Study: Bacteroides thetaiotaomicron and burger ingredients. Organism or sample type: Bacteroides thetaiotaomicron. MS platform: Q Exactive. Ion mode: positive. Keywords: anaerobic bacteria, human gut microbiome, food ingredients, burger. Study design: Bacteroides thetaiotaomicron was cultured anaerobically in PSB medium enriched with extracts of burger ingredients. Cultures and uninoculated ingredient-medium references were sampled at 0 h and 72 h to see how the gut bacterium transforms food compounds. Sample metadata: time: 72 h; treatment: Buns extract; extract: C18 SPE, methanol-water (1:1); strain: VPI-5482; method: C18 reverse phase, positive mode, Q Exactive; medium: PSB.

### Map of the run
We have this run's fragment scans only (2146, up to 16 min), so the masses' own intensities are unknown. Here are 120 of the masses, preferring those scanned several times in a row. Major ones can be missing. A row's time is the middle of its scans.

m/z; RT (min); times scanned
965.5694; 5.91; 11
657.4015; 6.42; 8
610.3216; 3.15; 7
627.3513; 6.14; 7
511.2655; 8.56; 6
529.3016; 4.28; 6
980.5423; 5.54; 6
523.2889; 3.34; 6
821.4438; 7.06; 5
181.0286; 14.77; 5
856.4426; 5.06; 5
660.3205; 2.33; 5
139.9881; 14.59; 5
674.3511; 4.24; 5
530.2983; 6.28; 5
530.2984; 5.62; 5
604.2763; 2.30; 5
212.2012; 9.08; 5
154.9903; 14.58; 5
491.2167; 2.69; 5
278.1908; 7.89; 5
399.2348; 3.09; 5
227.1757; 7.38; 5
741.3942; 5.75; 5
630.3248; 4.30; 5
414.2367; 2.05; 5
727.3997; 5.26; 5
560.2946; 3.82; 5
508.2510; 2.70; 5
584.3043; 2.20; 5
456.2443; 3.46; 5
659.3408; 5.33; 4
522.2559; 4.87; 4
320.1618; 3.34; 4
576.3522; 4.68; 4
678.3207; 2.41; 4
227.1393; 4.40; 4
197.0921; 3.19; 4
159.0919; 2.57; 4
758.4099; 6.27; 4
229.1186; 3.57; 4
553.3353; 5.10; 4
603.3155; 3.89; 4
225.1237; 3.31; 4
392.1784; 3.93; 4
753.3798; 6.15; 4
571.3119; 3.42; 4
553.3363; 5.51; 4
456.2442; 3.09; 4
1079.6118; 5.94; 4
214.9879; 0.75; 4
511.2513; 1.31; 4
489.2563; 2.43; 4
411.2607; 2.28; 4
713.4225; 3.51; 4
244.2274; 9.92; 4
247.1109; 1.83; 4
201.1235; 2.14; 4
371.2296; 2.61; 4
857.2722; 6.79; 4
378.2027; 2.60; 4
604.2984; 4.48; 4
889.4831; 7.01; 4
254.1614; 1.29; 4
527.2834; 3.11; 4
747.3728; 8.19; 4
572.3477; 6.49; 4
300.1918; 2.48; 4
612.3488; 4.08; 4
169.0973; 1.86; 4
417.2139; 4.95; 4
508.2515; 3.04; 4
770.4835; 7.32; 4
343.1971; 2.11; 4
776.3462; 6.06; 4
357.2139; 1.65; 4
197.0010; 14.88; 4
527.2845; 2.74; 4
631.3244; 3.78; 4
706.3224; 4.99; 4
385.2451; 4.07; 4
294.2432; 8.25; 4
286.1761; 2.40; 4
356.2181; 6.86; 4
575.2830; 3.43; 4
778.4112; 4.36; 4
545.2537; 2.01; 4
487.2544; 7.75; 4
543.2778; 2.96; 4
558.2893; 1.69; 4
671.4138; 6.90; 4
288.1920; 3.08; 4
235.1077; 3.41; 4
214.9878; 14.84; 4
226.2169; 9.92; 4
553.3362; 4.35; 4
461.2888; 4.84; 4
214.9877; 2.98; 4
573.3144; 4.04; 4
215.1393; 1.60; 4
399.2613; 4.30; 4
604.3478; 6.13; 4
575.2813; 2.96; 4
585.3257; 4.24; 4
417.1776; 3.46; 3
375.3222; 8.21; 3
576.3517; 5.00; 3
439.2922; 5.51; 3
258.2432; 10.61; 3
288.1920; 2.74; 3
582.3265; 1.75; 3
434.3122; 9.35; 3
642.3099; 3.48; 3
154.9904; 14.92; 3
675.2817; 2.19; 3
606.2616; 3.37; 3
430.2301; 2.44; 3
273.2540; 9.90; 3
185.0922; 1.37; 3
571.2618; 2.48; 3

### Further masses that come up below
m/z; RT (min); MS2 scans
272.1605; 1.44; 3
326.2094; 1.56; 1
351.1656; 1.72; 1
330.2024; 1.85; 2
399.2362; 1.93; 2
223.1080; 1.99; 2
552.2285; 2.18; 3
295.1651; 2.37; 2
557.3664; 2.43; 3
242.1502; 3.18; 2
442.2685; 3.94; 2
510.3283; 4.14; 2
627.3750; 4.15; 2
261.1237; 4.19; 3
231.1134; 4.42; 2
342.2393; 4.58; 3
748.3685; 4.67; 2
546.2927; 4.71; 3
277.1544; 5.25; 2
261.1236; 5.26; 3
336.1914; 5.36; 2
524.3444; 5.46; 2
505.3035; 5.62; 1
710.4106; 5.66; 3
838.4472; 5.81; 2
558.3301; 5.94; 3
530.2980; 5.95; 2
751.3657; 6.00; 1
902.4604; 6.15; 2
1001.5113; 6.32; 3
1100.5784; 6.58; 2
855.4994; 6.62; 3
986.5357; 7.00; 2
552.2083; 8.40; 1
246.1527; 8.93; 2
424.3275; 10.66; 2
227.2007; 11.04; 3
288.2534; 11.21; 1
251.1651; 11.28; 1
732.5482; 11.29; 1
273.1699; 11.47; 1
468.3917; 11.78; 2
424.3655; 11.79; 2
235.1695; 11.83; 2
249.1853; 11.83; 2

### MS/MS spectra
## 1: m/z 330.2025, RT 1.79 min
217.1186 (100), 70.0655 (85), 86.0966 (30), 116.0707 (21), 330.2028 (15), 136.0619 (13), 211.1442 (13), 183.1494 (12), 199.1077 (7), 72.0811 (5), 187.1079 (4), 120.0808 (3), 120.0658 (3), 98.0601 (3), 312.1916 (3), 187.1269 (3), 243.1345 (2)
Tentatively Ile-Pro-Thr, CCC(C)C(N)C(=O)N1CCCC1C(=O)NC(C(=O)O)C(C)O or a related isomer (C15H27N3O5, [M+H]+).
Annotated peaks: m/z 330.2028 C15H28N3O5+ precursor; m/z 217.1186 C9H17N2O4+; m/z 211.1442 C11H19N2O2+; m/z 199.1077 C9H15N2O3+; m/z 183.1494 C10H19N2O+; m/z 116.0707 C5H10NO2+; m/z 86.0966 C5H12N+; m/z 72.0811 C4H10N+; m/z 70.0655 C4H8N+

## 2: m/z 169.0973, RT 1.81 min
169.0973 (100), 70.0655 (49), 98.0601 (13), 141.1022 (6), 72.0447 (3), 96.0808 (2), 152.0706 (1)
[M+H]+ of C8H12N2O2, probably Cyclo(-Ala-Pro), CC1N=C(O)C2CCCN2C1=O. Class: Carboxylic acids and derivatives.
Possible structures for C8H12N2O2 [M+H]+ (probability): Cyclo(-Ala-Pro), CC1N=C(O)C2CCCN2C1=O: 0.71; none of these: 0.29
Annotated peaks: m/z 169.0973 C8H13N2O2+ precursor; m/z 141.1022 C7H13N2O+; m/z 98.0601 C5H8NO+; m/z 72.0447 C3H6NO+; m/z 70.0655 C4H8N+ pyrrolinium (proline/pyrrolidine immonium)

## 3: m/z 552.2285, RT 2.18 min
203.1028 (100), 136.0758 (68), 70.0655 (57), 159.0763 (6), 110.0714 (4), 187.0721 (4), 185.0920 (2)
Tentatively CC(NC(=O)C(N)CC(=O)O)C(=O)NC(Cc1ccc(O)cc1)C(=O)N1CCCC1C(=O)NC(CO)C(=O)O or a related isomer (C24H33N5O10, [M+H]+). Class: Polypeptides.
Possible structures for C24H33N5O10 [M+H]+ (probability): CC(NC(=O)C(N)CC(=O)O)C(=O)NC(Cc1ccc(O)cc1)C(=O)N1CCCC1C(=O)NC(CO)C(=O)O: 0.24; NCC(=O)NC(CCC(=O)O)C(=O)NC(Cc1ccc(O)cc1)C(=O)N1CCCC1C(=O)NC(CO)C(=O)O (in silico): 0.03; none of these: 0.73
Annotated peaks: m/z 203.1028 C8H15N2O4+; m/z 159.0763 C6H11N2O3+; m/z 136.0758 C8H10NO+; m/z 70.0655 C4H8N+

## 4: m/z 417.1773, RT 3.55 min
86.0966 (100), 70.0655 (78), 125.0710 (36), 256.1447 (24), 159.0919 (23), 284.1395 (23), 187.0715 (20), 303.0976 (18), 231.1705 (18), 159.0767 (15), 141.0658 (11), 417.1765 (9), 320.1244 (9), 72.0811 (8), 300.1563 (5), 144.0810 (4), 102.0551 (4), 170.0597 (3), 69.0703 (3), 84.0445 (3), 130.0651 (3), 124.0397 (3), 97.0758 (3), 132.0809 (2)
[M+H]+ of C20H24N4O6; probably O=C(O)CC(NC(=O)C(Cc1c[nH]c2ccccc12)NC(=O)C1CCCN1)C(=O)O or a near isomer. Class: Peptidomimetics.
Annotated peaks: m/z 417.1765 C20H25N4O6+ precursor; m/z 320.1244 C15H18N3O5+; m/z 303.0976 C15H15N2O5+; m/z 284.1395 C16H18N3O2+; m/z 256.1447 C15H18N3O+; m/z 187.0715 C7H11N2O4+; m/z 159.0919 C10H11N2+; m/z 159.0767 C6H11N2O3+; m/z 144.0810 C10H10N+; m/z 141.0658 C6H9N2O2+; m/z 125.0710 C6H9N2O+; m/z 102.0551 C4H8NO2+; m/z 86.0966 C5H12N+; m/z 72.0811 C4H10N+; m/z 70.0655 C4H8N+

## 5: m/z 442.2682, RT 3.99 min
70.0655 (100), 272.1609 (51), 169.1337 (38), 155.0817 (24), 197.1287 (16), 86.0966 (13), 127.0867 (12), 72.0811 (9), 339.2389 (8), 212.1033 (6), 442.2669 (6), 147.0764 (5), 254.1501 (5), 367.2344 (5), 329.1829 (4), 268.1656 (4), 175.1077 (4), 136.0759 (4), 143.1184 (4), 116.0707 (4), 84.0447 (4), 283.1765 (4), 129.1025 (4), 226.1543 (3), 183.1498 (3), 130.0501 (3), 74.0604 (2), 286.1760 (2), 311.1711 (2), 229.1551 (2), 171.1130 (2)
Tentatively CCC(C)C(N)C(=O)N1CCCC1C(=O)NCC(=O)NC(C(=O)NCC(=O)O)C(C)C or a related isomer (C20H35N5O6, [M+H]+). Class: Polypeptides.
Annotated peaks: m/z 442.2669 C20H36N5O6+ precursor; m/z 367.2344 C18H31N4O4+; m/z 339.2389 C17H31N4O3+; m/z 329.1829 C14H25N4O5+; m/z 272.1609 C12H22N3O4+; m/z 268.1656 C13H22N3O3+; m/z 254.1501 C12H20N3O3+; m/z 212.1033 C9H14N3O3+; m/z 197.1287 C10H17N2O2+; m/z 175.1077 C7H15N2O3+; m/z 169.1337 C9H17N2O+; m/z 155.0817 C7H11N2O2+; m/z 147.0764 C5H11N2O3+; m/z 136.0759 C8H10NO+; m/z 127.0867 C6H11N2O+; m/z 86.0966 C5H12N+; m/z 72.0811 C4H10N+; m/z 70.0655 C4H8N+

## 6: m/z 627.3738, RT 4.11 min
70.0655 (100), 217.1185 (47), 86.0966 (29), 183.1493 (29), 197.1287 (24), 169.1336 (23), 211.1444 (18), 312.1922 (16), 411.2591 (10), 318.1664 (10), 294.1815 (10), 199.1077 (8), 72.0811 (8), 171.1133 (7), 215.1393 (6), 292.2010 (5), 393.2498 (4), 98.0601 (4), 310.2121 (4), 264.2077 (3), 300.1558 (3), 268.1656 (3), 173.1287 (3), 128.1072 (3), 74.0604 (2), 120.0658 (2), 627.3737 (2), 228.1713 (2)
Tentatively CCC(C)C(NC(=O)C1CCCN1C(=O)C(N)C(C)C)C(=O)NC(C(=O)N1CCCC1C(=O)NC(C(=O)O)C(C)O)C(C)O or a related isomer (C29H50N6O9, [M+H]+). Class: Polypeptides.
Possible structures for C29H50N6O9 [M+H]+ (probability): CCC(C)C(NC(=O)C1CCCN1C(=O)C(N)C(C)C)C(=O)NC(C(=O)N1CCCC1C(=O)NC(C(=O)O)C(C)O)C(C)O: 0.12; CC(C)CC(NC(=O)C1CCCN1C(=O)C(N)C(C)C)C(=O)NC(C(=O)N1CCCC1C(=O)NC(C(=O)O)C(C)O)C(C)O (in silico): 0.03; none of these: 0.85
Annotated peaks: m/z 627.3737 C29H51N6O9+ precursor; m/z 318.1664 C13H24N3O6+; m/z 312.1922 C15H26N3O4+; m/z 294.1815 C15H24N3O3+; m/z 217.1185 C9H17N2O4+; m/z 215.1393 C10H19N2O3+; m/z 211.1444 C11H19N2O2+; m/z 199.1077 C9H15N2O3+; m/z 197.1287 C10H17N2O2+; m/z 183.1493 C10H19N2O+; m/z 171.1133 C8H15N2O2+; m/z 169.1336 C9H17N2O+; m/z 86.0966 C5H12N+; m/z 72.0811 C4H10N+; m/z 70.0655 C4H8N+

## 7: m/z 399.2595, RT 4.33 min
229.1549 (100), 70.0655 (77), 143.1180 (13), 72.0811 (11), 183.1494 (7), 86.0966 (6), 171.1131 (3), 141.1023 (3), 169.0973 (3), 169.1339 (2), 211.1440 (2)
Tentatively CCC(C)C(NC(=O)C1CCCN1C(=O)C(NC(=O)C(C)N)C(C)C)C(=O)O or a related isomer (C19H34N4O5, [M+H]+).
Possible structures for C19H34N4O5 [M+H]+ (probability): CCC(C)C(NC(=O)C1CCCN1C(=O)C(NC(=O)C(C)N)C(C)C)C(=O)O: 0.36; CC(C)CC(NC(=O)C1CCCN1C(=O)C(NC(=O)C(C)N)C(C)C)C(=O)O (in silico): 0.03; none of these: 0.61
Annotated peaks: m/z 229.1549 C11H21N2O3+; m/z 183.1494 C10H19N2O+; m/z 143.1180 C7H15N2O+; m/z 86.0966 C5H12N+; m/z 72.0811 C4H10N+; m/z 70.0655 C4H8N+

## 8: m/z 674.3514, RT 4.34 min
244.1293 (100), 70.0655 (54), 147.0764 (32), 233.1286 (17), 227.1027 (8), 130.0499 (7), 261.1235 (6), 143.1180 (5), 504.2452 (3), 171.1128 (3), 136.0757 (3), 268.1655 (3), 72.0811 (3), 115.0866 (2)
Tentatively CC(N)C(=O)NC(C(=O)N1CCCC1C(=O)NC(Cc1ccc(O)cc1)C(=O)N1CCCC1C(=O)NC(CCC(N)=O)C(=O)O)C(C)C or a related isomer (C32H47N7O9, [M+H]+).
Possible structures for C32H47N7O9 [M+H]+ (probability): CC(N)C(=O)NC(C(=O)N1CCCC1C(=O)NC(Cc1ccc(O)cc1)C(=O)N1CCCC1C(=O)NC(CCC(N)=O)C(=O)O)C(C)C: 0.38; none of these: 0.62
Annotated peaks: m/z 261.1235 C14H17N2O3+; m/z 244.1293 C10H18N3O4+; m/z 233.1286 C13H17N2O2+; m/z 227.1027 C10H15N2O4+; m/z 147.0764 C5H11N2O3+; m/z 143.1180 C7H15N2O+; m/z 130.0499 C5H8NO3+; m/z 70.0655 C4H8N+

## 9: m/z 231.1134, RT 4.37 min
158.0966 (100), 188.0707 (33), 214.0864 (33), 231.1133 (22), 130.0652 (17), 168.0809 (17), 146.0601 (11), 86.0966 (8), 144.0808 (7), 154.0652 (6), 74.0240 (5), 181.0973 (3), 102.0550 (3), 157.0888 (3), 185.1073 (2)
Tetrahydroharman-3-carboxylic acid, C13H14N2O2, [M+H]+, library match (level 2). SMILES C(=O)(O)C1Cc2c([nH]c3ccccc23)C(C)N1. Compound class: Alkaloids and derivatives > Harmala alkaloids.
Annotated peaks: m/z 231.1133 C13H15N2O2+ precursor; m/z 214.0864 C13H12NO2+; m/z 188.0707 C11H10NO2+; m/z 185.1073 C12H13N2+; m/z 168.0809 C12H10N+; m/z 158.0966 C11H12N+; m/z 154.0652 C11H8N+; m/z 146.0601 C9H8NO+; m/z 144.0808 C10H10N+; m/z 130.0652 C9H8N+ indolylmethyl (quinolinium); m/z 102.0550 C4H8NO2+; m/z 74.0240 C2H4NO2+

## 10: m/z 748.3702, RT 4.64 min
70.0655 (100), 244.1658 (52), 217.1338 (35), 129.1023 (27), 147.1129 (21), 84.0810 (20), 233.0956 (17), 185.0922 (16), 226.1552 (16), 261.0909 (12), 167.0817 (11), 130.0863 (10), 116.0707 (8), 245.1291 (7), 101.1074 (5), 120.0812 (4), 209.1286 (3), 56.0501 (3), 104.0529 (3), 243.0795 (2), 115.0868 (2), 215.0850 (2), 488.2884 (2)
[M+H]+ of C35H53N7O9S; probably CSCCC(NC(=O)C(N)CCC(=O)O)C(=O)N1CCCC1C(=O)NC(Cc1ccccc1)C(=O)N1CCCC1C(=O)NC(CCCCN)C(=O)O or a near isomer. Class: Polypeptides.
Annotated peaks: m/z 245.1291 C14H17N2O2+; m/z 244.1658 C11H22N3O3+; m/z 226.1552 C11H20N3O2+; m/z 217.1338 C13H17N2O+; m/z 185.0922 C8H13N2O3+; m/z 167.0817 C8H11N2O2+; m/z 147.1129 C6H15N2O2+; m/z 130.0863 C6H12NO2+; m/z 129.1023 C6H13N2O+; m/z 120.0812 C8H10N+; m/z 116.0707 C5H10NO2+; m/z 101.1074 C5H13N2+; m/z 84.0810 C5H10N+; m/z 70.0655 C4H8N+

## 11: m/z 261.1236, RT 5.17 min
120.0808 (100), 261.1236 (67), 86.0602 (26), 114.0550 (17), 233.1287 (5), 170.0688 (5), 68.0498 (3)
C14H16N2O3, [M+H]+: cyclo(Phe-4-Hyp) or an isomer (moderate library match). C1(=O)NC(Cc2ccccc2)C(=O)N2CC(O)CC12. Class: Carboxylic acids and derivatives.
Annotated peaks: m/z 261.1236 C14H17N2O3+ precursor; m/z 233.1287 C13H17N2O2+; m/z 120.0808 C8H10N+; m/z 114.0550 C5H8NO2+

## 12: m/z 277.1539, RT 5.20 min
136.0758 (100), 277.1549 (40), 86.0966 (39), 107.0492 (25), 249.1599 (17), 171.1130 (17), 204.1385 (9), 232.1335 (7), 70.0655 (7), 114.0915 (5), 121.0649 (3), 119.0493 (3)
[M+H]+, C15H20N2O3, CC(C)CC1NC(=O)C(Cc2ccc(O)cc2)NC1=O, Cyclo(Tyr-Leu) [level 2] Isomers are not excluded.
Annotated peaks: m/z 277.1549 C15H21N2O3+ precursor; m/z 249.1599 C14H21N2O2+; m/z 232.1335 C14H18NO2+; m/z 204.1385 C13H18NO+; m/z 171.1130 C8H15N2O2+; m/z 136.0758 C8H10NO+; m/z 121.0649 C8H9O+; m/z 119.0493 C8H7O+; m/z 114.0915 C6H12NO+; m/z 107.0492 C7H7O+; m/z 86.0966 C5H12N+

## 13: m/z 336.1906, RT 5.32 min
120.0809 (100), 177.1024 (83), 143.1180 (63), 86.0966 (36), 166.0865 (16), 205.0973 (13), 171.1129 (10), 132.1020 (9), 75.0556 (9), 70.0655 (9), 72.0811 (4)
Tentatively Gly-Leu-Phe, CC(C)CC(NC(=O)CN)C(=O)NC(Cc1ccccc1)C(=O)O or a related isomer (C17H25N3O4, [M+H]+).
Possible structures for C17H25N3O4 [M+H]+ (probability): Gly-Leu-Phe, CC(C)CC(NC(=O)CN)C(=O)NC(Cc1ccccc1)C(=O)O: 0.29; Gly-Phe-Leu, CC(C)CC(NC(=O)C(Cc1ccccc1)NC(=O)CN)C(=O)O: 0.05; Gly-Phe-Ile, CCC(C)C(NC(=O)C(Cc1ccccc1)NC(=O)CN)C(=O)O: 0.05; Gly-Ile-Phe, CCC(C)C(NC(=O)CN)C(=O)NC(Cc1ccccc1)C(=O)O: 0.05; none of these: 0.56
Annotated peaks: m/z 205.0973 C11H13N2O2+; m/z 177.1024 C10H13N2O+; m/z 171.1129 C8H15N2O2+; m/z 166.0865 C9H12NO2+; m/z 143.1180 C7H15N2O+; m/z 132.1020 C6H14NO2+; m/z 120.0809 C8H10N+; m/z 86.0966 C5H12N+; m/z 75.0556 C2H7N2O+; m/z 72.0811 C4H10N+; m/z 70.0655 C4H8N+

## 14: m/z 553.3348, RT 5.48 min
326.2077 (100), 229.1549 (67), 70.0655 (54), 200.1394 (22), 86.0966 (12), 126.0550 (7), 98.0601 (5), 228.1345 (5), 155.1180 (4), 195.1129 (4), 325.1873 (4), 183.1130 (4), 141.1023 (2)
Tentatively CCC(C)C(NC(=O)C(N)CC(N)=O)C(=O)N1CCCC1C(=O)N1CCCC1C(=O)NC(CC(C)C)C(=O)O or a related isomer (C26H44N6O7, [M+H]+).
Annotated peaks: m/z 326.2077 C16H28N3O4+; m/z 229.1549 C11H21N2O3+; m/z 228.1345 C10H18N3O3+; m/z 200.1394 C9H18N3O2+; m/z 195.1129 C10H15N2O2+; m/z 155.1180 C8H15N2O+; m/z 126.0550 C6H8NO2+; m/z 98.0601 C5H8NO+; m/z 86.0966 C5H12N+; m/z 70.0655 C4H8N+

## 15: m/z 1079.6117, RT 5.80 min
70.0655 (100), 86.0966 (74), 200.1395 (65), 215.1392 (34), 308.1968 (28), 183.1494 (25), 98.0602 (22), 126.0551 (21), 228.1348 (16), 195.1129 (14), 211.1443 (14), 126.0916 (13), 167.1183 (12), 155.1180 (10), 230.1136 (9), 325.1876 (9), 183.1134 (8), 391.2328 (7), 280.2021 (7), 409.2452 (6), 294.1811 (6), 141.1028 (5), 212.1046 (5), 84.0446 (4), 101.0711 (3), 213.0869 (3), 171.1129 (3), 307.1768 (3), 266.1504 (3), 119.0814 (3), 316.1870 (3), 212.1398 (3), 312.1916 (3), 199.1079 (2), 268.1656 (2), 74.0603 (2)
Tentatively CCC(C)C(NC(=O)C(N)CC(N)=O)C(=O)N1CCCC1C(=O)N1CCCC1C(=O)NC(CC(C)C)C(=O)NC(C(=O)NC(CCC(N)=O)C(=O)NC(C(=O)N1CCCC1C(=O)NC(C(=O)O)C(C)C)C(C)O)C(C)O or a related isomer (C49H82N12O15, [M+H]+).
Possible structures for C49H82N12O15 [M+H]+ (probability): CCC(C)C(NC(=O)C(N)CC(N)=O)C(=O)N1CCCC1C(=O)N1CCCC1C(=O)NC(CC(C)C)C(=O)NC(C(=O)NC(CCC(N)=O)C(=O)NC(C(=O)N1CCCC1C(=O)NC(C(=O)O)C(C)C)C(C)O)C(C)O: 0.25; none of these: 0.75
Annotated peaks: m/z 308.1968 C16H26N3O3+; m/z 294.1811 C15H24N3O3+; m/z 280.2021 C15H26N3O2+; m/z 230.1136 C9H16N3O4+; m/z 228.1348 C10H18N3O3+; m/z 215.1392 C10H19N2O3+; m/z 211.1443 C11H19N2O2+; m/z 200.1395 C9H18N3O2+; m/z 195.1129 C10H15N2O2+; m/z 183.1494 C10H19N2O+; m/z 183.1134 C9H15N2O2+; m/z 167.1183 C9H15N2O+; m/z 155.1180 C8H15N2O+; m/z 141.1028 C7H13N2O+; m/z 126.0916 C7H12NO+; m/z 126.0551 C6H8NO2+; m/z 98.0602 C5H8NO+; m/z 86.0966 C5H12N+; m/z 84.0446 C4H6NO+; m/z 70.0655 C4H8N+

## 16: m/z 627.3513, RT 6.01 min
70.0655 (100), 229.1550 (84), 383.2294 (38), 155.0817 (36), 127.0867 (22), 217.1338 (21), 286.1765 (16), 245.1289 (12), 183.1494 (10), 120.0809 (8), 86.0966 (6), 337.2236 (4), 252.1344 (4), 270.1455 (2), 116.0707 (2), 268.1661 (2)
[M+H]+ of C32H46N6O7; probably Isoleucine, L-prolyl-phenylalanyl-prolylglycyl-prolyl-, CCC(C)C(NC(=O)C1CCCN1C(=O)CNC(=O)C1CCCN1C(=O)C(Cc1ccccc1)NC(=O)C1CCCN1)C(=O)O or a near isomer. Class: Polypeptides.
Annotated peaks: m/z 383.2294 C18H31N4O5+; m/z 286.1765 C13H24N3O4+; m/z 245.1289 C14H17N2O2+; m/z 229.1550 C11H21N2O3+; m/z 217.1338 C13H17N2O+; m/z 183.1494 C10H19N2O+; m/z 155.0817 C7H11N2O2+; m/z 127.0867 C6H11N2O+; m/z 120.0809 C8H10N+; m/z 86.0966 C5H12N+; m/z 70.0655 C4H8N+

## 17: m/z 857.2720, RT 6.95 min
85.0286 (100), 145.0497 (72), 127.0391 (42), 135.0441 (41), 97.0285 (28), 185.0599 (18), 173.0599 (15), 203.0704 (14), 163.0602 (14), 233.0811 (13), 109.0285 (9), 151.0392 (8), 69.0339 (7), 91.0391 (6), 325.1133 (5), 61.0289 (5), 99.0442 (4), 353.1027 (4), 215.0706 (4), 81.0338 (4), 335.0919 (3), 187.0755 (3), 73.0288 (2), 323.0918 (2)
Tentatively OCC1OC(OCC2OC(Oc3cc4c(cc3C3OCC5C(c6ccc7c(c6)OCO7)OCC35)OCO4)C(OC3OC(CO)C(O)C(O)C3O)C(O)C2O)C(O)C(O)C1O or a related isomer (C38H48O22, [M+H]+).
Possible structures for C38H48O22 [M+H]+ (probability): OCC1OC(OCC2OC(Oc3cc4c(cc3C3OCC5C(c6ccc7c(c6)OCO7)OCC35)OCO4)C(OC3OC(CO)C(O)C(O)C3O)C(O)C2O)C(O)C(O)C1O: 0.28; OCC1OC(OCC2OC(Oc3cc4c(cc3C3OCC5C(c6ccc7c(c6)OCO7)OCC35)OCO4)C(O)C(OC3OC(CO)C(O)C(O)C3O)C2O)C(O)C(O)C1O: 0.12; OCC1OC(OCC2OC(OCC3OC(Oc4cc5c(cc4C4OCC6C(c7ccc8c(c7)OCO8)OCC46)OCO5)C(O)C(O)C3O)C(O)C(O)C2O)C(O)C(O)C1O: 0.07; none of these: 0.53
Annotated peaks: m/z 353.1027 C20H17O6+; m/z 325.1133 C12H21O10+; m/z 233.0811 C13H13O4+; m/z 215.0706 C13H11O3+; m/z 203.0704 C12H11O3+; m/z 185.0599 C12H9O2+; m/z 173.0599 C11H9O2+; m/z 163.0602 C6H11O5+; m/z 151.0392 C8H7O3+; m/z 145.0497 C6H9O4+; m/z 135.0441 C8H7O2+; m/z 127.0391 C6H7O3+; m/z 109.0285 C6H5O2+; m/z 99.0442 C5H7O2+; m/z 97.0285 C5H5O2+; m/z 91.0391 C3H7O3+; m/z 85.0286 C4H5O2+; m/z 69.0339 C4H5O+; m/z 61.0289 C2H5O2+

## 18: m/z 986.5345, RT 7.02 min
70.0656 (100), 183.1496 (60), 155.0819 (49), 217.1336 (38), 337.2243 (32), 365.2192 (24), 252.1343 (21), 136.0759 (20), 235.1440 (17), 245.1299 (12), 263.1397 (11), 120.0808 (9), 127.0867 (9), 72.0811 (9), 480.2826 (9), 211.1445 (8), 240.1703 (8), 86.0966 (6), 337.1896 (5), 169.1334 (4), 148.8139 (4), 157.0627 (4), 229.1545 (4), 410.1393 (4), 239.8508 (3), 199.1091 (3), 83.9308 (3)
Tentatively CCC(C)C(NC(=O)C1CCCN1C(=O)CNC(=O)C1CCCN1C(=O)C(Cc1ccccc1)NC(=O)C1CCCN1C(=O)C(Cc1ccc(O)cc1)NC(=O)C(N)C(C)C)C(=O)N1CCCC1C(=O)O or a related isomer (C51H71N9O11, [M+H]+).
Possible structures for C51H71N9O11 [M+H]+ (probability): CCC(C)C(NC(=O)C1CCCN1C(=O)CNC(=O)C1CCCN1C(=O)C(Cc1ccccc1)NC(=O)C1CCCN1C(=O)C(Cc1ccc(O)cc1)NC(=O)C(N)C(C)C)C(=O)N1CCCC1C(=O)O: 0.35; none of these: 0.65
Annotated peaks: m/z 337.2243 C17H29N4O3+; m/z 337.1896 C17H21N8+; m/z 263.1397 C14H19N2O3+; m/z 252.1343 C12H18N3O3+; m/z 240.1703 C12H22N3O2+; m/z 235.1440 C13H19N2O2+; m/z 217.1336 C13H17N2O+; m/z 211.1445 C11H19N2O2+; m/z 183.1496 C10H19N2O+; m/z 169.1334 C9H17N2O+; m/z 155.0819 C7H11N2O2+; m/z 136.0759 C8H10NO+; m/z 127.0867 C6H11N2O+; m/z 120.0808 C8H10N+; m/z 86.0966 C5H12N+; m/z 72.0811 C4H10N+; m/z 70.0656 C4H8N+

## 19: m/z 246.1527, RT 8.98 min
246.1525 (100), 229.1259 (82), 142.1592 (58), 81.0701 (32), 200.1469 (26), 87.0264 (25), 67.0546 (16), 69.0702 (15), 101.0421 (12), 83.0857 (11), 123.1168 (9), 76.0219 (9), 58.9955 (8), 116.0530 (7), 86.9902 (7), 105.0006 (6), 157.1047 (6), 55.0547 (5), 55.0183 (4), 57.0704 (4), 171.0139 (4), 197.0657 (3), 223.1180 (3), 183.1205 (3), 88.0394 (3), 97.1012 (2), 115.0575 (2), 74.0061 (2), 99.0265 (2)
[M+H]+ of C12H23NO2S, probably 2-octyl-1,3-thiazolidine-4-carboxylic acid, CCCCCCCCC1NC(C(=O)O)CS1. Class: Carboxylic acids and derivatives.
Possible structures for C12H23NO2S [M+H]+ (probability): 2-octyl-1,3-thiazolidine-4-carboxylic acid, CCCCCCCCC1NC(C(=O)O)CS1: 0.70; none of these: 0.30
Annotated peaks: m/z 246.1525 C12H24NO2S+ precursor; m/z 229.1259 C12H21O2S+; m/z 200.1469 C11H22NS+; m/z 157.1047 C9H17S+; m/z 142.1592 C9H20N+; m/z 123.1168 C9H15+; m/z 116.0530 C5H10NS+; m/z 105.0006 C3H5O2S+; m/z 101.0421 C5H9S+; m/z 87.0264 C4H7S+; m/z 86.9902 C3H3OS+; m/z 83.0857 C6H11+; m/z 81.0701 C6H9+; m/z 76.0219 C2H6NS+; m/z 69.0702 C5H9+; m/z 67.0546 C5H7+; m/z 58.9955 C2H3S+; m/z 57.0704 C4H9+ (piece *CCCC); m/z 55.0547 C4H7+; m/z 55.0183 C3H3O+

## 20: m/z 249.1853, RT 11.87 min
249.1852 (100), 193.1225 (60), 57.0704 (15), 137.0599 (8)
[M+H]+ of C16H24O2, probably 3',5'-Bis(tert-butyl)-4'-hydroxyacetophenone, CC(=O)c1cc(C(C)(C)C)c(O)c(C(C)(C)C)c1.
Possible structures for C16H24O2 [M+H]+ (probability): 3',5'-Bis(tert-butyl)-4'-hydroxyacetophenone, CC(=O)c1cc(C(C)(C)C)c(O)c(C(C)(C)C)c1: 0.76; 1-(3,5-ditert-butyl-2-hydroxyphenyl)ethanone, CC(=O)c1cc(C(C)(C)C)cc(C(C)(C)C)c1O: 0.03; 7-tert-butyl-2,2,8-trimethyl-3,4-dihydrochromen-6-ol, Cc1c2c(cc(O)c1C(C)(C)C)CCC(C)(C)O2: 0.03; none of these: 0.18
Annotated peaks: m/z 249.1852 C16H25O2+ precursor; m/z 193.1225 C12H17O2+ (piece *c1cc(C(C)=O)cc(C(C)(C)C)c1O); m/z 137.0599 C8H9O2+; m/z 57.0704 C4H9+ (piece *C(C)(C)C)

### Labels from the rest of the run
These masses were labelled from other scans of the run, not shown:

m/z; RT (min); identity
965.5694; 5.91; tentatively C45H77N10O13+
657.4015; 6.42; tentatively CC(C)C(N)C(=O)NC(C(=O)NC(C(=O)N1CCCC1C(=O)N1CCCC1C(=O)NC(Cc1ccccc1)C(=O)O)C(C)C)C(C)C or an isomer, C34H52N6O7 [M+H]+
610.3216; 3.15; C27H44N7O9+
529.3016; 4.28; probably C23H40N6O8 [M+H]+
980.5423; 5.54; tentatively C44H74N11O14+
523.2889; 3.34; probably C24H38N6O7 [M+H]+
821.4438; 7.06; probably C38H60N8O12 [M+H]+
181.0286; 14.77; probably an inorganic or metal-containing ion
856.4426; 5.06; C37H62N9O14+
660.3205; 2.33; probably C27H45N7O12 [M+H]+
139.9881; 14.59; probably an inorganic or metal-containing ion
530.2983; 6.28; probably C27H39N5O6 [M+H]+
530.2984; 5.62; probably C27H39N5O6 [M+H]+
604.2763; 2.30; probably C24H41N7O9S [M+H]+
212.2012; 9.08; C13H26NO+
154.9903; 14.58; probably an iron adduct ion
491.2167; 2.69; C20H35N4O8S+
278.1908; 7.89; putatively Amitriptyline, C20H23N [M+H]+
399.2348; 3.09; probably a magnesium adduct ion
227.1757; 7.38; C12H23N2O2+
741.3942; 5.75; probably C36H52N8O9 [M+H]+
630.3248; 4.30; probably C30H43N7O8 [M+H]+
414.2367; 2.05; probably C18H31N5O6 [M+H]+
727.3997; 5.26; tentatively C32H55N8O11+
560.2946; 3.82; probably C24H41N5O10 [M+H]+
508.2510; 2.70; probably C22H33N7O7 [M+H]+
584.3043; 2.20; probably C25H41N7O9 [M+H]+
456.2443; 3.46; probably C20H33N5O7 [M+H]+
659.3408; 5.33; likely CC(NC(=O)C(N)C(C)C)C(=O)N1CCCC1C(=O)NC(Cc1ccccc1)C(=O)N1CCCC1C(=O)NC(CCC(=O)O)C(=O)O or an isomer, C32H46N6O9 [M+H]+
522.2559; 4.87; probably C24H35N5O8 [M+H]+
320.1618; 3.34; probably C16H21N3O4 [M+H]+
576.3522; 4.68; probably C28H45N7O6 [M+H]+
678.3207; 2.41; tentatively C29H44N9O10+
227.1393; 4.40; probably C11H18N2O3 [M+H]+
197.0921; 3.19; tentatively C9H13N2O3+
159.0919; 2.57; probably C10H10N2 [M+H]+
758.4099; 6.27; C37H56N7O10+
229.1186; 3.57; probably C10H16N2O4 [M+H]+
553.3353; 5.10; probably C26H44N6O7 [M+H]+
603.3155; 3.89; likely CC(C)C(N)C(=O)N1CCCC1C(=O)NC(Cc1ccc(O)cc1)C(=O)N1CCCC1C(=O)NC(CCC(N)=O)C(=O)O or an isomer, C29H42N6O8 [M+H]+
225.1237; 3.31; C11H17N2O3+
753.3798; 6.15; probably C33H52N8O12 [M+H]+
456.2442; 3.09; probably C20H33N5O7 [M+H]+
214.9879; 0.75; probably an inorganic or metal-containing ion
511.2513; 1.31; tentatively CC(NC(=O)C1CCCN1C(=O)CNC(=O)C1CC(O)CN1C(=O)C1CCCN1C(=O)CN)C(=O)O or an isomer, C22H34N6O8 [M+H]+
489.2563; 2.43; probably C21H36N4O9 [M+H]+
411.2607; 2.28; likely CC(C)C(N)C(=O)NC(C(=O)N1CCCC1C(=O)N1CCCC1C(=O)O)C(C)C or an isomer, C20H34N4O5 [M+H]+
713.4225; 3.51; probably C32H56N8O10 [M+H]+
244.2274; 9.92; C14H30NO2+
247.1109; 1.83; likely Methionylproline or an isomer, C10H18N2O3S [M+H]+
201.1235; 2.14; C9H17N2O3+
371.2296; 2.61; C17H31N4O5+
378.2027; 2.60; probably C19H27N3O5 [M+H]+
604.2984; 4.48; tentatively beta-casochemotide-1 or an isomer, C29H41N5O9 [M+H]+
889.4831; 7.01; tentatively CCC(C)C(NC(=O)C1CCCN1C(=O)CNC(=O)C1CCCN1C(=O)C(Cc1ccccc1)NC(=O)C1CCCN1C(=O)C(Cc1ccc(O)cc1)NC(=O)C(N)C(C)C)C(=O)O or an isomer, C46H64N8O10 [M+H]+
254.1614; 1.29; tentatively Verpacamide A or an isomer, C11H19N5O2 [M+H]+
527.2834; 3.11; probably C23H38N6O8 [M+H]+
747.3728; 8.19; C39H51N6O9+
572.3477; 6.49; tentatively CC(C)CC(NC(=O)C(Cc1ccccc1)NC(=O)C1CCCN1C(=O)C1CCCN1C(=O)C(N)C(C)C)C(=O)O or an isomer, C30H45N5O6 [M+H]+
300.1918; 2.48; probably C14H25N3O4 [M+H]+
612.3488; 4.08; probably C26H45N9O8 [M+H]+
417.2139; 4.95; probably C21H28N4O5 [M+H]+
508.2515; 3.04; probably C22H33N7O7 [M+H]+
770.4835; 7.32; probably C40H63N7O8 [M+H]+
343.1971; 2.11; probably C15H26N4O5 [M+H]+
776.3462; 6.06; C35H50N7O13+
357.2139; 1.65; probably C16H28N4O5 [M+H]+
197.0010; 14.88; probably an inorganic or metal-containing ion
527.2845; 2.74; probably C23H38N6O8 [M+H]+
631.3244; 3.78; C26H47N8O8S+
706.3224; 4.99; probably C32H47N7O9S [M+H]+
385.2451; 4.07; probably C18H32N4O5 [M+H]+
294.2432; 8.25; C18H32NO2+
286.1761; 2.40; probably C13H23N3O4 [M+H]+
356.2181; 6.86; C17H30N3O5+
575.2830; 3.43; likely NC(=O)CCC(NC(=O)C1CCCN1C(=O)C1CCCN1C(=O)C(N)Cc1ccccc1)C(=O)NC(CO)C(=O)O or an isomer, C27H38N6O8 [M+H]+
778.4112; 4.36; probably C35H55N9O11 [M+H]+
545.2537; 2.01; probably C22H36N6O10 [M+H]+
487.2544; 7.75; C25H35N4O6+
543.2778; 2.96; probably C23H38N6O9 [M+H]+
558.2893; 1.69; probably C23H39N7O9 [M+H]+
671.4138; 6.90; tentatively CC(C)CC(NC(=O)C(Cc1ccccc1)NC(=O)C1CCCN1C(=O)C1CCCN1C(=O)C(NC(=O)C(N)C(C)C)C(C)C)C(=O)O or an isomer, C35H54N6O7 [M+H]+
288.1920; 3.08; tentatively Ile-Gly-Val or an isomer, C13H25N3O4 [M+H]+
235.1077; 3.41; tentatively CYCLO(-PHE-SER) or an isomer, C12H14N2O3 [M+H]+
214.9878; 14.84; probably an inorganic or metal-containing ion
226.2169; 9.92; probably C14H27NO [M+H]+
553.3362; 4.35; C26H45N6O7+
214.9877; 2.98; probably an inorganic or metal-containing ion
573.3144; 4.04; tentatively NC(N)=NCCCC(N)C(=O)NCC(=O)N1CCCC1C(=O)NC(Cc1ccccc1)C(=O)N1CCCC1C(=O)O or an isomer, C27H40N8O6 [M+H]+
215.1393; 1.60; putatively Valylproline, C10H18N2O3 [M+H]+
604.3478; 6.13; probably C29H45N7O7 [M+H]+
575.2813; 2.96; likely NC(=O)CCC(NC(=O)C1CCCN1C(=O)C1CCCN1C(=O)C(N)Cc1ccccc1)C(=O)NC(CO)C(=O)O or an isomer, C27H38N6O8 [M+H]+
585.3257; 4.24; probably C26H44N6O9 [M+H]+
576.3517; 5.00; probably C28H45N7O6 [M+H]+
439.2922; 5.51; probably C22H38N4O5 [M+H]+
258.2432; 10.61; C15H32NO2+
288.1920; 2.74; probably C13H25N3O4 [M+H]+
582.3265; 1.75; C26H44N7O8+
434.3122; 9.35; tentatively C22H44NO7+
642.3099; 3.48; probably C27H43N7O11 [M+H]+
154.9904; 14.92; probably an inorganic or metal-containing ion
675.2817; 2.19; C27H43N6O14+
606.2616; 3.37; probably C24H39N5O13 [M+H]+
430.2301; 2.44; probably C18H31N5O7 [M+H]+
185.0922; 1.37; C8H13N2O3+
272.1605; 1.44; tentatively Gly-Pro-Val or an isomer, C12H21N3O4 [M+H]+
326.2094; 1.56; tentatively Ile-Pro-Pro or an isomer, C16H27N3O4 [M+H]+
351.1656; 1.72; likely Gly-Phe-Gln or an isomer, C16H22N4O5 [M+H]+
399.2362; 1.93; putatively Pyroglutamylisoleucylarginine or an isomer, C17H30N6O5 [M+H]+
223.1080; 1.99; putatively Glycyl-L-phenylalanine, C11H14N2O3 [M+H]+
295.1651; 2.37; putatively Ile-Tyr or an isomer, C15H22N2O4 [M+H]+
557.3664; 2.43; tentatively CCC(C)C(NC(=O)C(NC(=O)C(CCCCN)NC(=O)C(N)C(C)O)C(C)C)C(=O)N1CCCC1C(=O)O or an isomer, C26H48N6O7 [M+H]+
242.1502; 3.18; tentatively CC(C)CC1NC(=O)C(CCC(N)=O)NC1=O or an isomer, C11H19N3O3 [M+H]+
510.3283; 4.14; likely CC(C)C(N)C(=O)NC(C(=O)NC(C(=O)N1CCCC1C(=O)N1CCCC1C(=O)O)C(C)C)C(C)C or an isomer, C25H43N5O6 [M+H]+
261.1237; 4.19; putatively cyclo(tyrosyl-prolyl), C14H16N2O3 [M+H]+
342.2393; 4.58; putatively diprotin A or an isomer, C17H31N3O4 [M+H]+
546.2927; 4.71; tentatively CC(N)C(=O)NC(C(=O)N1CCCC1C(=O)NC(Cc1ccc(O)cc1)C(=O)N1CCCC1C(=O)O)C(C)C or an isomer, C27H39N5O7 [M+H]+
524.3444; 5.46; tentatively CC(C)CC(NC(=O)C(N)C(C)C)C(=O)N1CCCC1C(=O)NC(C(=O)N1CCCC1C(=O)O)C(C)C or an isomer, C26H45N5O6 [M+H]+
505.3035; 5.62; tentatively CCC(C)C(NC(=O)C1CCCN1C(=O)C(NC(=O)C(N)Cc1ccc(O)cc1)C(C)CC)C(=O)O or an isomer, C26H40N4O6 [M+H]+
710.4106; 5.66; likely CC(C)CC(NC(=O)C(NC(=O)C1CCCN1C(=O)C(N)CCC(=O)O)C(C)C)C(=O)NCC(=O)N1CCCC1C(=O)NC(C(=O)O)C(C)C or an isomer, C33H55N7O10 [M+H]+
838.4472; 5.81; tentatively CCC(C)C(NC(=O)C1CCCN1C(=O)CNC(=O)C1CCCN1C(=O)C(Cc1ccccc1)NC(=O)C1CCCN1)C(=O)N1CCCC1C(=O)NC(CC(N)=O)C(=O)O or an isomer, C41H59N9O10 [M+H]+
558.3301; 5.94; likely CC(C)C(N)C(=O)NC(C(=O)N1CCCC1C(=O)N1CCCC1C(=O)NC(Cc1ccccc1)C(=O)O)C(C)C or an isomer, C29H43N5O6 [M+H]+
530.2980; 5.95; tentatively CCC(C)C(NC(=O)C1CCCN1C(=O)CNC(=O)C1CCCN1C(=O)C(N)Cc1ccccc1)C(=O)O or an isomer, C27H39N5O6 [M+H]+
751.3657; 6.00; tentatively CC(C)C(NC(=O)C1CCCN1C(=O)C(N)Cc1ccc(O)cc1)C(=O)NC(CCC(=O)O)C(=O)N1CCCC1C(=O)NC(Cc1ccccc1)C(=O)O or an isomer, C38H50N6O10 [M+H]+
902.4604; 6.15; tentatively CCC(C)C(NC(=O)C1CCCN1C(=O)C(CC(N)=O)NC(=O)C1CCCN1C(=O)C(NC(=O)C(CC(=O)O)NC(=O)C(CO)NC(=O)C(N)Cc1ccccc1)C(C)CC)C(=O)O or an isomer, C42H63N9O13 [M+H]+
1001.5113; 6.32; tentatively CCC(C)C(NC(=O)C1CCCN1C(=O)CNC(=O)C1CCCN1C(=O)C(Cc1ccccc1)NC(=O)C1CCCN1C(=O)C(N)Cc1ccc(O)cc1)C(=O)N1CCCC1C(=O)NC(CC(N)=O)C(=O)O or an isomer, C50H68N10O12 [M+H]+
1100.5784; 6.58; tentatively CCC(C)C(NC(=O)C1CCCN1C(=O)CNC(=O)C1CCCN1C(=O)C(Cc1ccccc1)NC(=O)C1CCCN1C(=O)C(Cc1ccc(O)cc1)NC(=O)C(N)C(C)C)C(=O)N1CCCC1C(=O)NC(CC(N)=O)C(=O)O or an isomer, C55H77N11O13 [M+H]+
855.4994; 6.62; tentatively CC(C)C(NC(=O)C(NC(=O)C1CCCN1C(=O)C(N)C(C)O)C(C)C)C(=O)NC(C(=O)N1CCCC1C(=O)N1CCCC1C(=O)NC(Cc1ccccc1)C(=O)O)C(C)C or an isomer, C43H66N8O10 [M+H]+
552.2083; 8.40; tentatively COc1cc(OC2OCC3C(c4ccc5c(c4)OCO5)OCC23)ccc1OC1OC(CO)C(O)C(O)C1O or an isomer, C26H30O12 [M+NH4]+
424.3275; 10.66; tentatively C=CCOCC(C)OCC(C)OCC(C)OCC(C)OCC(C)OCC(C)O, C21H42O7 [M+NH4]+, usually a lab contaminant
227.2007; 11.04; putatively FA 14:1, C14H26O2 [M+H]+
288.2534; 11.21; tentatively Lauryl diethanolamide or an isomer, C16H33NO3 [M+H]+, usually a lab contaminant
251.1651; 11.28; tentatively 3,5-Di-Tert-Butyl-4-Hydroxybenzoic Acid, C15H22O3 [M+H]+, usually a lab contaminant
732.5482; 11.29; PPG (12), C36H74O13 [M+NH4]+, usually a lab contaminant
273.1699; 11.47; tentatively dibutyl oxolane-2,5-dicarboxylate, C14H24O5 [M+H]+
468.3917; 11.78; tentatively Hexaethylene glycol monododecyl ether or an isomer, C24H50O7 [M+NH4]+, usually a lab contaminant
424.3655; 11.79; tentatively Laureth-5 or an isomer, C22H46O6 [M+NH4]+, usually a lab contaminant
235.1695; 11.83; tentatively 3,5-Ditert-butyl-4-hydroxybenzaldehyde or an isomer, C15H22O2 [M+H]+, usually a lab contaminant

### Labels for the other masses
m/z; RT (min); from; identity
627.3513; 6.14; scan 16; likely Isoleucine, L-prolyl-phenylalanyl-prolylglycyl-prolyl- or an isomer, C32H46N6O7 [M+H]+
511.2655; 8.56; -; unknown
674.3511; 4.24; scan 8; tentatively CC(N)C(=O)NC(C(=O)N1CCCC1C(=O)NC(Cc1ccc(O)cc1)C(=O)N1CCCC1C(=O)NC(CCC(N)=O)C(=O)O)C(C)C or an isomer, C32H47N7O9 [M+H]+
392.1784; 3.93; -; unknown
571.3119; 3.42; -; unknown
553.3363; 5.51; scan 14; tentatively CCC(C)C(NC(=O)C(N)CC(N)=O)C(=O)N1CCCC1C(=O)N1CCCC1C(=O)NC(CC(C)C)C(=O)O or an isomer, C26H44N6O7 [M+H]+
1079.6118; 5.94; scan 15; tentatively CCC(C)C(NC(=O)C(N)CC(N)=O)C(=O)N1CCCC1C(=O)N1CCCC1C(=O)NC(CC(C)C)C(=O)NC(C(=O)NC(CCC(N)=O)C(=O)NC(C(=O)N1CCCC1C(=O)NC(C(=O)O)C(C)C)C(C)O)C(C)O or an isomer, C49H82N12O15 [M+H]+
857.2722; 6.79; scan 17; tentatively OCC1OC(OCC2OC(Oc3cc4c(cc3C3OCC5C(c6ccc7c(c6)OCO7)OCC35)OCO4)C(OC3OC(CO)C(O)C(O)C3O)C(O)C2O)C(O)C(O)C1O or an isomer, C38H48O22 [M+H]+
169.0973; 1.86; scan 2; likely Cyclo(-Ala-Pro), C8H12N2O2 [M+H]+
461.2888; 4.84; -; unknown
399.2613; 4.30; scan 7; tentatively CCC(C)C(NC(=O)C1CCCN1C(=O)C(NC(=O)C(C)N)C(C)C)C(=O)O or an isomer, C19H34N4O5 [M+H]+
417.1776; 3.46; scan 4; likely O=C(O)CC(NC(=O)C(Cc1c[nH]c2ccccc12)NC(=O)C1CCCN1)C(=O)O or an isomer, C20H24N4O6 [M+H]+
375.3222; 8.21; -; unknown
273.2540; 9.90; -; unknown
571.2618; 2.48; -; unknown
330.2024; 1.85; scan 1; tentatively Ile-Pro-Thr or an isomer, C15H27N3O5 [M+H]+
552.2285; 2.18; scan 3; tentatively CC(NC(=O)C(N)CC(=O)O)C(=O)NC(Cc1ccc(O)cc1)C(=O)N1CCCC1C(=O)NC(CO)C(=O)O or an isomer, C24H33N5O10 [M+H]+
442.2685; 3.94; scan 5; tentatively CCC(C)C(N)C(=O)N1CCCC1C(=O)NCC(=O)NC(C(=O)NCC(=O)O)C(C)C or an isomer, C20H35N5O6 [M+H]+
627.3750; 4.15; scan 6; tentatively CCC(C)C(NC(=O)C1CCCN1C(=O)C(N)C(C)C)C(=O)NC(C(=O)N1CCCC1C(=O)NC(C(=O)O)C(C)O)C(C)O or an isomer, C29H50N6O9 [M+H]+
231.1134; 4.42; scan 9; putatively Tetrahydroharman-3-carboxylic acid, C13H14N2O2 [M+H]+
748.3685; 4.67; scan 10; likely CSCCC(NC(=O)C(N)CCC(=O)O)C(=O)N1CCCC1C(=O)NC(Cc1ccccc1)C(=O)N1CCCC1C(=O)NC(CCCCN)C(=O)O or an isomer, C35H53N7O9S [M+H]+
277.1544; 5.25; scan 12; putatively Cyclo(Tyr-Leu) or an isomer, C15H20N2O3 [M+H]+
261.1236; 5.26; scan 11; tentatively cyclo(Phe-4-Hyp) or an isomer, C14H16N2O3 [M+H]+
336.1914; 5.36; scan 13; tentatively Gly-Leu-Phe or an isomer, C17H25N3O4 [M+H]+
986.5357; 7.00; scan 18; tentatively CCC(C)C(NC(=O)C1CCCN1C(=O)CNC(=O)C1CCCN1C(=O)C(Cc1ccccc1)NC(=O)C1CCCN1C(=O)C(Cc1ccc(O)cc1)NC(=O)C(N)C(C)C)C(=O)N1CCCC1C(=O)O or an isomer, C51H71N9O11 [M+H]+
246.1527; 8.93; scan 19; likely 2-octyl-1,3-thiazolidine-4-carboxylic acid, C12H23NO2S [M+H]+
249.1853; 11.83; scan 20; likely 3',5'-Bis(tert-butyl)-4'-hydroxyacetophenone, C16H24O2 [M+H]+, usually a lab contaminant

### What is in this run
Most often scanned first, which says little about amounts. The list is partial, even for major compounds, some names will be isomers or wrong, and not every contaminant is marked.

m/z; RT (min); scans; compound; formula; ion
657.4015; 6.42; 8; tentatively CC(C)C(N)C(=O)NC(C(=O)NC(C(=O)N1CCCC1C(=O)N1CCCC1C(=O)NC(Cc1ccccc1)C(=O)O)C(C)C)C(C)C or an isomer; C34H52N6O7; [M+H]+
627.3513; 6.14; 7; likely Isoleucine, L-prolyl-phenylalanyl-prolylglycyl-prolyl- or an isomer; C32H46N6O7; [M+H]+
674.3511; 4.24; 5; tentatively CC(N)C(=O)NC(C(=O)N1CCCC1C(=O)NC(Cc1ccc(O)cc1)C(=O)N1CCCC1C(=O)NC(CCC(N)=O)C(=O)O)C(C)C or an isomer; C32H47N7O9; [M+H]+
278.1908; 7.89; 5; putatively Amitriptyline; C20H23N; [M+H]+
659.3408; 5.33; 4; likely CC(NC(=O)C(N)C(C)C)C(=O)N1CCCC1C(=O)NC(Cc1ccccc1)C(=O)N1CCCC1C(=O)NC(CCC(=O)O)C(=O)O or an isomer; C32H46N6O9; [M+H]+
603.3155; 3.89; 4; likely CC(C)C(N)C(=O)N1CCCC1C(=O)NC(Cc1ccc(O)cc1)C(=O)N1CCCC1C(=O)NC(CCC(N)=O)C(=O)O or an isomer; C29H42N6O8; [M+H]+
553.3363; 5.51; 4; tentatively CCC(C)C(NC(=O)C(N)CC(N)=O)C(=O)N1CCCC1C(=O)N1CCCC1C(=O)NC(CC(C)C)C(=O)O or an isomer; C26H44N6O7; [M+H]+
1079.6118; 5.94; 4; tentatively CCC(C)C(NC(=O)C(N)CC(N)=O)C(=O)N1CCCC1C(=O)N1CCCC1C(=O)NC(CC(C)C)C(=O)NC(C(=O)NC(CCC(N)=O)C(=O)NC(C(=O)N1CCCC1C(=O)NC(C(=O)O)C(C)C)C(C)O)C(C)O or an isomer; C49H82N12O15; [M+H]+
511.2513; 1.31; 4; tentatively CC(NC(=O)C1CCCN1C(=O)CNC(=O)C1CC(O)CN1C(=O)C1CCCN1C(=O)CN)C(=O)O or an isomer; C22H34N6O8; [M+H]+
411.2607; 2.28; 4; likely CC(C)C(N)C(=O)NC(C(=O)N1CCCC1C(=O)N1CCCC1C(=O)O)C(C)C or an isomer; C20H34N4O5; [M+H]+
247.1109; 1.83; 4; likely Methionylproline or an isomer; C10H18N2O3S; [M+H]+
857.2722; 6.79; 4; tentatively OCC1OC(OCC2OC(Oc3cc4c(cc3C3OCC5C(c6ccc7c(c6)OCO7)OCC35)OCO4)C(OC3OC(CO)C(O)C(O)C3O)C(O)C2O)C(O)C(O)C1O or an isomer; C38H48O22; [M+H]+
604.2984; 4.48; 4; tentatively beta-casochemotide-1 or an isomer; C29H41N5O9; [M+H]+
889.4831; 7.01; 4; tentatively CCC(C)C(NC(=O)C1CCCN1C(=O)CNC(=O)C1CCCN1C(=O)C(Cc1ccccc1)NC(=O)C1CCCN1C(=O)C(Cc1ccc(O)cc1)NC(=O)C(N)C(C)C)C(=O)O or an isomer; C46H64N8O10; [M+H]+
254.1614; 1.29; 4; tentatively Verpacamide A or an isomer; C11H19N5O2; [M+H]+
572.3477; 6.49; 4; tentatively CC(C)CC(NC(=O)C(Cc1ccccc1)NC(=O)C1CCCN1C(=O)C1CCCN1C(=O)C(N)C(C)C)C(=O)O or an isomer; C30H45N5O6; [M+H]+
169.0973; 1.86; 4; likely Cyclo(-Ala-Pro); C8H12N2O2; [M+H]+
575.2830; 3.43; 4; likely NC(=O)CCC(NC(=O)C1CCCN1C(=O)C1CCCN1C(=O)C(N)Cc1ccccc1)C(=O)NC(CO)C(=O)O or an isomer; C27H38N6O8; [M+H]+
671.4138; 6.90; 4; tentatively CC(C)CC(NC(=O)C(Cc1ccccc1)NC(=O)C1CCCN1C(=O)C1CCCN1C(=O)C(NC(=O)C(N)C(C)C)C(C)C)C(=O)O or an isomer; C35H54N6O7; [M+H]+
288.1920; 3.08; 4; tentatively Ile-Gly-Val or an isomer; C13H25N3O4; [M+H]+
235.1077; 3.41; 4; tentatively CYCLO(-PHE-SER) or an isomer; C12H14N2O3; [M+H]+
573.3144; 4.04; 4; tentatively NC(N)=NCCCC(N)C(=O)NCC(=O)N1CCCC1C(=O)NC(Cc1ccccc1)C(=O)N1CCCC1C(=O)O or an isomer; C27H40N8O6; [M+H]+
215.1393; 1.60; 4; putatively Valylproline; C10H18N2O3; [M+H]+
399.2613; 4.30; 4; tentatively CCC(C)C(NC(=O)C1CCCN1C(=O)C(NC(=O)C(C)N)C(C)C)C(=O)O or an isomer; C19H34N4O5; [M+H]+
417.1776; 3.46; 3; likely O=C(O)CC(NC(=O)C(Cc1c[nH]c2ccccc12)NC(=O)C1CCCN1)C(=O)O or an isomer; C20H24N4O6; [M+H]+
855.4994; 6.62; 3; tentatively CC(C)C(NC(=O)C(NC(=O)C1CCCN1C(=O)C(N)C(C)O)C(C)C)C(=O)NC(C(=O)N1CCCC1C(=O)N1CCCC1C(=O)NC(Cc1ccccc1)C(=O)O)C(C)C or an isomer; C43H66N8O10; [M+H]+
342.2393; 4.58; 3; putatively diprotin A or an isomer; C17H31N3O4; [M+H]+
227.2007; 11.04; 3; putatively FA 14:1; C14H26O2; [M+H]+
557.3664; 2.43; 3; tentatively CCC(C)C(NC(=O)C(NC(=O)C(CCCCN)NC(=O)C(N)C(C)O)C(C)C)C(=O)N1CCCC1C(=O)O or an isomer; C26H48N6O7; [M+H]+
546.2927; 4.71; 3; tentatively CC(N)C(=O)NC(C(=O)N1CCCC1C(=O)NC(Cc1ccc(O)cc1)C(=O)N1CCCC1C(=O)O)C(C)C or an isomer; C27H39N5O7; [M+H]+
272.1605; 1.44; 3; tentatively Gly-Pro-Val or an isomer; C12H21N3O4; [M+H]+
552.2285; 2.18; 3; tentatively CC(NC(=O)C(N)CC(=O)O)C(=O)NC(Cc1ccc(O)cc1)C(=O)N1CCCC1C(=O)NC(CO)C(=O)O or an isomer; C24H33N5O10; [M+H]+
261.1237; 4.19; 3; putatively cyclo(tyrosyl-prolyl); C14H16N2O3; [M+H]+
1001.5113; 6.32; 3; tentatively CCC(C)C(NC(=O)C1CCCN1C(=O)CNC(=O)C1CCCN1C(=O)C(Cc1ccccc1)NC(=O)C1CCCN1C(=O)C(N)Cc1ccc(O)cc1)C(=O)N1CCCC1C(=O)NC(CC(N)=O)C(=O)O or an isomer; C50H68N10O12; [M+H]+
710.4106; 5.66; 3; likely CC(C)CC(NC(=O)C(NC(=O)C1CCCN1C(=O)C(N)CCC(=O)O)C(C)C)C(=O)NCC(=O)N1CCCC1C(=O)NC(C(=O)O)C(C)C or an isomer; C33H55N7O10; [M+H]+
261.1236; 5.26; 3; tentatively cyclo(Phe-4-Hyp) or an isomer; C14H16N2O3; [M+H]+
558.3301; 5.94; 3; likely CC(C)C(N)C(=O)NC(C(=O)N1CCCC1C(=O)N1CCCC1C(=O)NC(Cc1ccccc1)C(=O)O)C(C)C or an isomer; C29H43N5O6; [M+H]+
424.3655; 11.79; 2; tentatively Laureth-5 or an isomer, usually a lab contaminant; C22H46O6; [M+NH4]+
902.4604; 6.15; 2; tentatively CCC(C)C(NC(=O)C1CCCN1C(=O)C(CC(N)=O)NC(=O)C1CCCN1C(=O)C(NC(=O)C(CC(=O)O)NC(=O)C(CO)NC(=O)C(N)Cc1ccccc1)C(C)CC)C(=O)O or an isomer; C42H63N9O13; [M+H]+
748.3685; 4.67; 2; likely CSCCC(NC(=O)C(N)CCC(=O)O)C(=O)N1CCCC1C(=O)NC(Cc1ccccc1)C(=O)N1CCCC1C(=O)NC(CCCCN)C(=O)O or an isomer; C35H53N7O9S; [M+H]+
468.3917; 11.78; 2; tentatively Hexaethylene glycol monododecyl ether or an isomer, usually a lab contaminant; C24H50O7; [M+NH4]+
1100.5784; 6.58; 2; tentatively CCC(C)C(NC(=O)C1CCCN1C(=O)CNC(=O)C1CCCN1C(=O)C(Cc1ccccc1)NC(=O)C1CCCN1C(=O)C(Cc1ccc(O)cc1)NC(=O)C(N)C(C)C)C(=O)N1CCCC1C(=O)NC(CC(N)=O)C(=O)O or an isomer; C55H77N11O13; [M+H]+
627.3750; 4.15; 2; tentatively CCC(C)C(NC(=O)C1CCCN1C(=O)C(N)C(C)C)C(=O)NC(C(=O)N1CCCC1C(=O)NC(C(=O)O)C(C)O)C(C)O or an isomer; C29H50N6O9; [M+H]+
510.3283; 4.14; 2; likely CC(C)C(N)C(=O)NC(C(=O)NC(C(=O)N1CCCC1C(=O)N1CCCC1C(=O)O)C(C)C)C(C)C or an isomer; C25H43N5O6; [M+H]+
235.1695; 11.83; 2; tentatively 3,5-Ditert-butyl-4-hydroxybenzaldehyde or an isomer, usually a lab contaminant; C15H22O2; [M+H]+
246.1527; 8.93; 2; likely 2-octyl-1,3-thiazolidine-4-carboxylic acid; C12H23NO2S; [M+H]+
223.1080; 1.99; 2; putatively Glycyl-L-phenylalanine; C11H14N2O3; [M+H]+
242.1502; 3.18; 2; tentatively CC(C)CC1NC(=O)C(CCC(N)=O)NC1=O or an isomer; C11H19N3O3; [M+H]+
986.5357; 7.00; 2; tentatively CCC(C)C(NC(=O)C1CCCN1C(=O)CNC(=O)C1CCCN1C(=O)C(Cc1ccccc1)NC(=O)C1CCCN1C(=O)C(Cc1ccc(O)cc1)NC(=O)C(N)C(C)C)C(=O)N1CCCC1C(=O)O or an isomer; C51H71N9O11; [M+H]+
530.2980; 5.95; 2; tentatively CCC(C)C(NC(=O)C1CCCN1C(=O)CNC(=O)C1CCCN1C(=O)C(N)Cc1ccccc1)C(=O)O or an isomer; C27H39N5O6; [M+H]+
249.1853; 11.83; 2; likely 3',5'-Bis(tert-butyl)-4'-hydroxyacetophenone, usually a lab contaminant; C16H24O2; [M+H]+
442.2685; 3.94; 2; tentatively CCC(C)C(N)C(=O)N1CCCC1C(=O)NCC(=O)NC(C(=O)NCC(=O)O)C(C)C or an isomer; C20H35N5O6; [M+H]+
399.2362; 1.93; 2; putatively Pyroglutamylisoleucylarginine or an isomer; C17H30N6O5; [M+H]+
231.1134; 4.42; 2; putatively Tetrahydroharman-3-carboxylic acid; C13H14N2O2; [M+H]+
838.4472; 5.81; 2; tentatively CCC(C)C(NC(=O)C1CCCN1C(=O)CNC(=O)C1CCCN1C(=O)C(Cc1ccccc1)NC(=O)C1CCCN1)C(=O)N1CCCC1C(=O)NC(CC(N)=O)C(=O)O or an isomer; C41H59N9O10; [M+H]+
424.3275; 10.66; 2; tentatively C=CCOCC(C)OCC(C)OCC(C)OCC(C)OCC(C)OCC(C)O, usually a lab contaminant; C21H42O7; [M+NH4]+
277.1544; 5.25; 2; putatively Cyclo(Tyr-Leu) or an isomer; C15H20N2O3; [M+H]+
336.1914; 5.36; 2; tentatively Gly-Leu-Phe or an isomer; C17H25N3O4; [M+H]+
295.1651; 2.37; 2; putatively Ile-Tyr or an isomer; C15H22N2O4; [M+H]+
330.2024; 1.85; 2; tentatively Ile-Pro-Thr or an isomer; C15H27N3O5; [M+H]+
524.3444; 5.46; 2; tentatively CC(C)CC(NC(=O)C(N)C(C)C)C(=O)N1CCCC1C(=O)NC(C(=O)N1CCCC1C(=O)O)C(C)C or an isomer; C26H45N5O6; [M+H]+
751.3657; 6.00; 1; tentatively CC(C)C(NC(=O)C1CCCN1C(=O)C(N)Cc1ccc(O)cc1)C(=O)NC(CCC(=O)O)C(=O)N1CCCC1C(=O)NC(Cc1ccccc1)C(=O)O or an isomer; C38H50N6O10; [M+H]+
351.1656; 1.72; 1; likely Gly-Phe-Gln or an isomer; C16H22N4O5; [M+H]+
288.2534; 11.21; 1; tentatively Lauryl diethanolamide or an isomer, usually a lab contaminant; C16H33NO3; [M+H]+
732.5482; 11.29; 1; PPG (12), usually a lab contaminant; C36H74O13; [M+NH4]+
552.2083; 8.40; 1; tentatively COc1cc(OC2OCC3C(c4ccc5c(c4)OCO5)OCC23)ccc1OC1OC(CO)C(O)C(O)C1O or an isomer; C26H30O12; [M+NH4]+
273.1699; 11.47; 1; tentatively dibutyl oxolane-2,5-dicarboxylate; C14H24O5; [M+H]+
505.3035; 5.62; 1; tentatively CCC(C)C(NC(=O)C1CCCN1C(=O)C(NC(=O)C(N)Cc1ccc(O)cc1)C(C)CC)C(=O)O or an isomer; C26H40N4O6; [M+H]+
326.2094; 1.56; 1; tentatively Ile-Pro-Pro or an isomer; C16H27N3O4; [M+H]+
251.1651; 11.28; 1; tentatively 3,5-Di-Tert-Butyl-4-Hydroxybenzoic Acid, usually a lab contaminant; C15H22O3; [M+H]+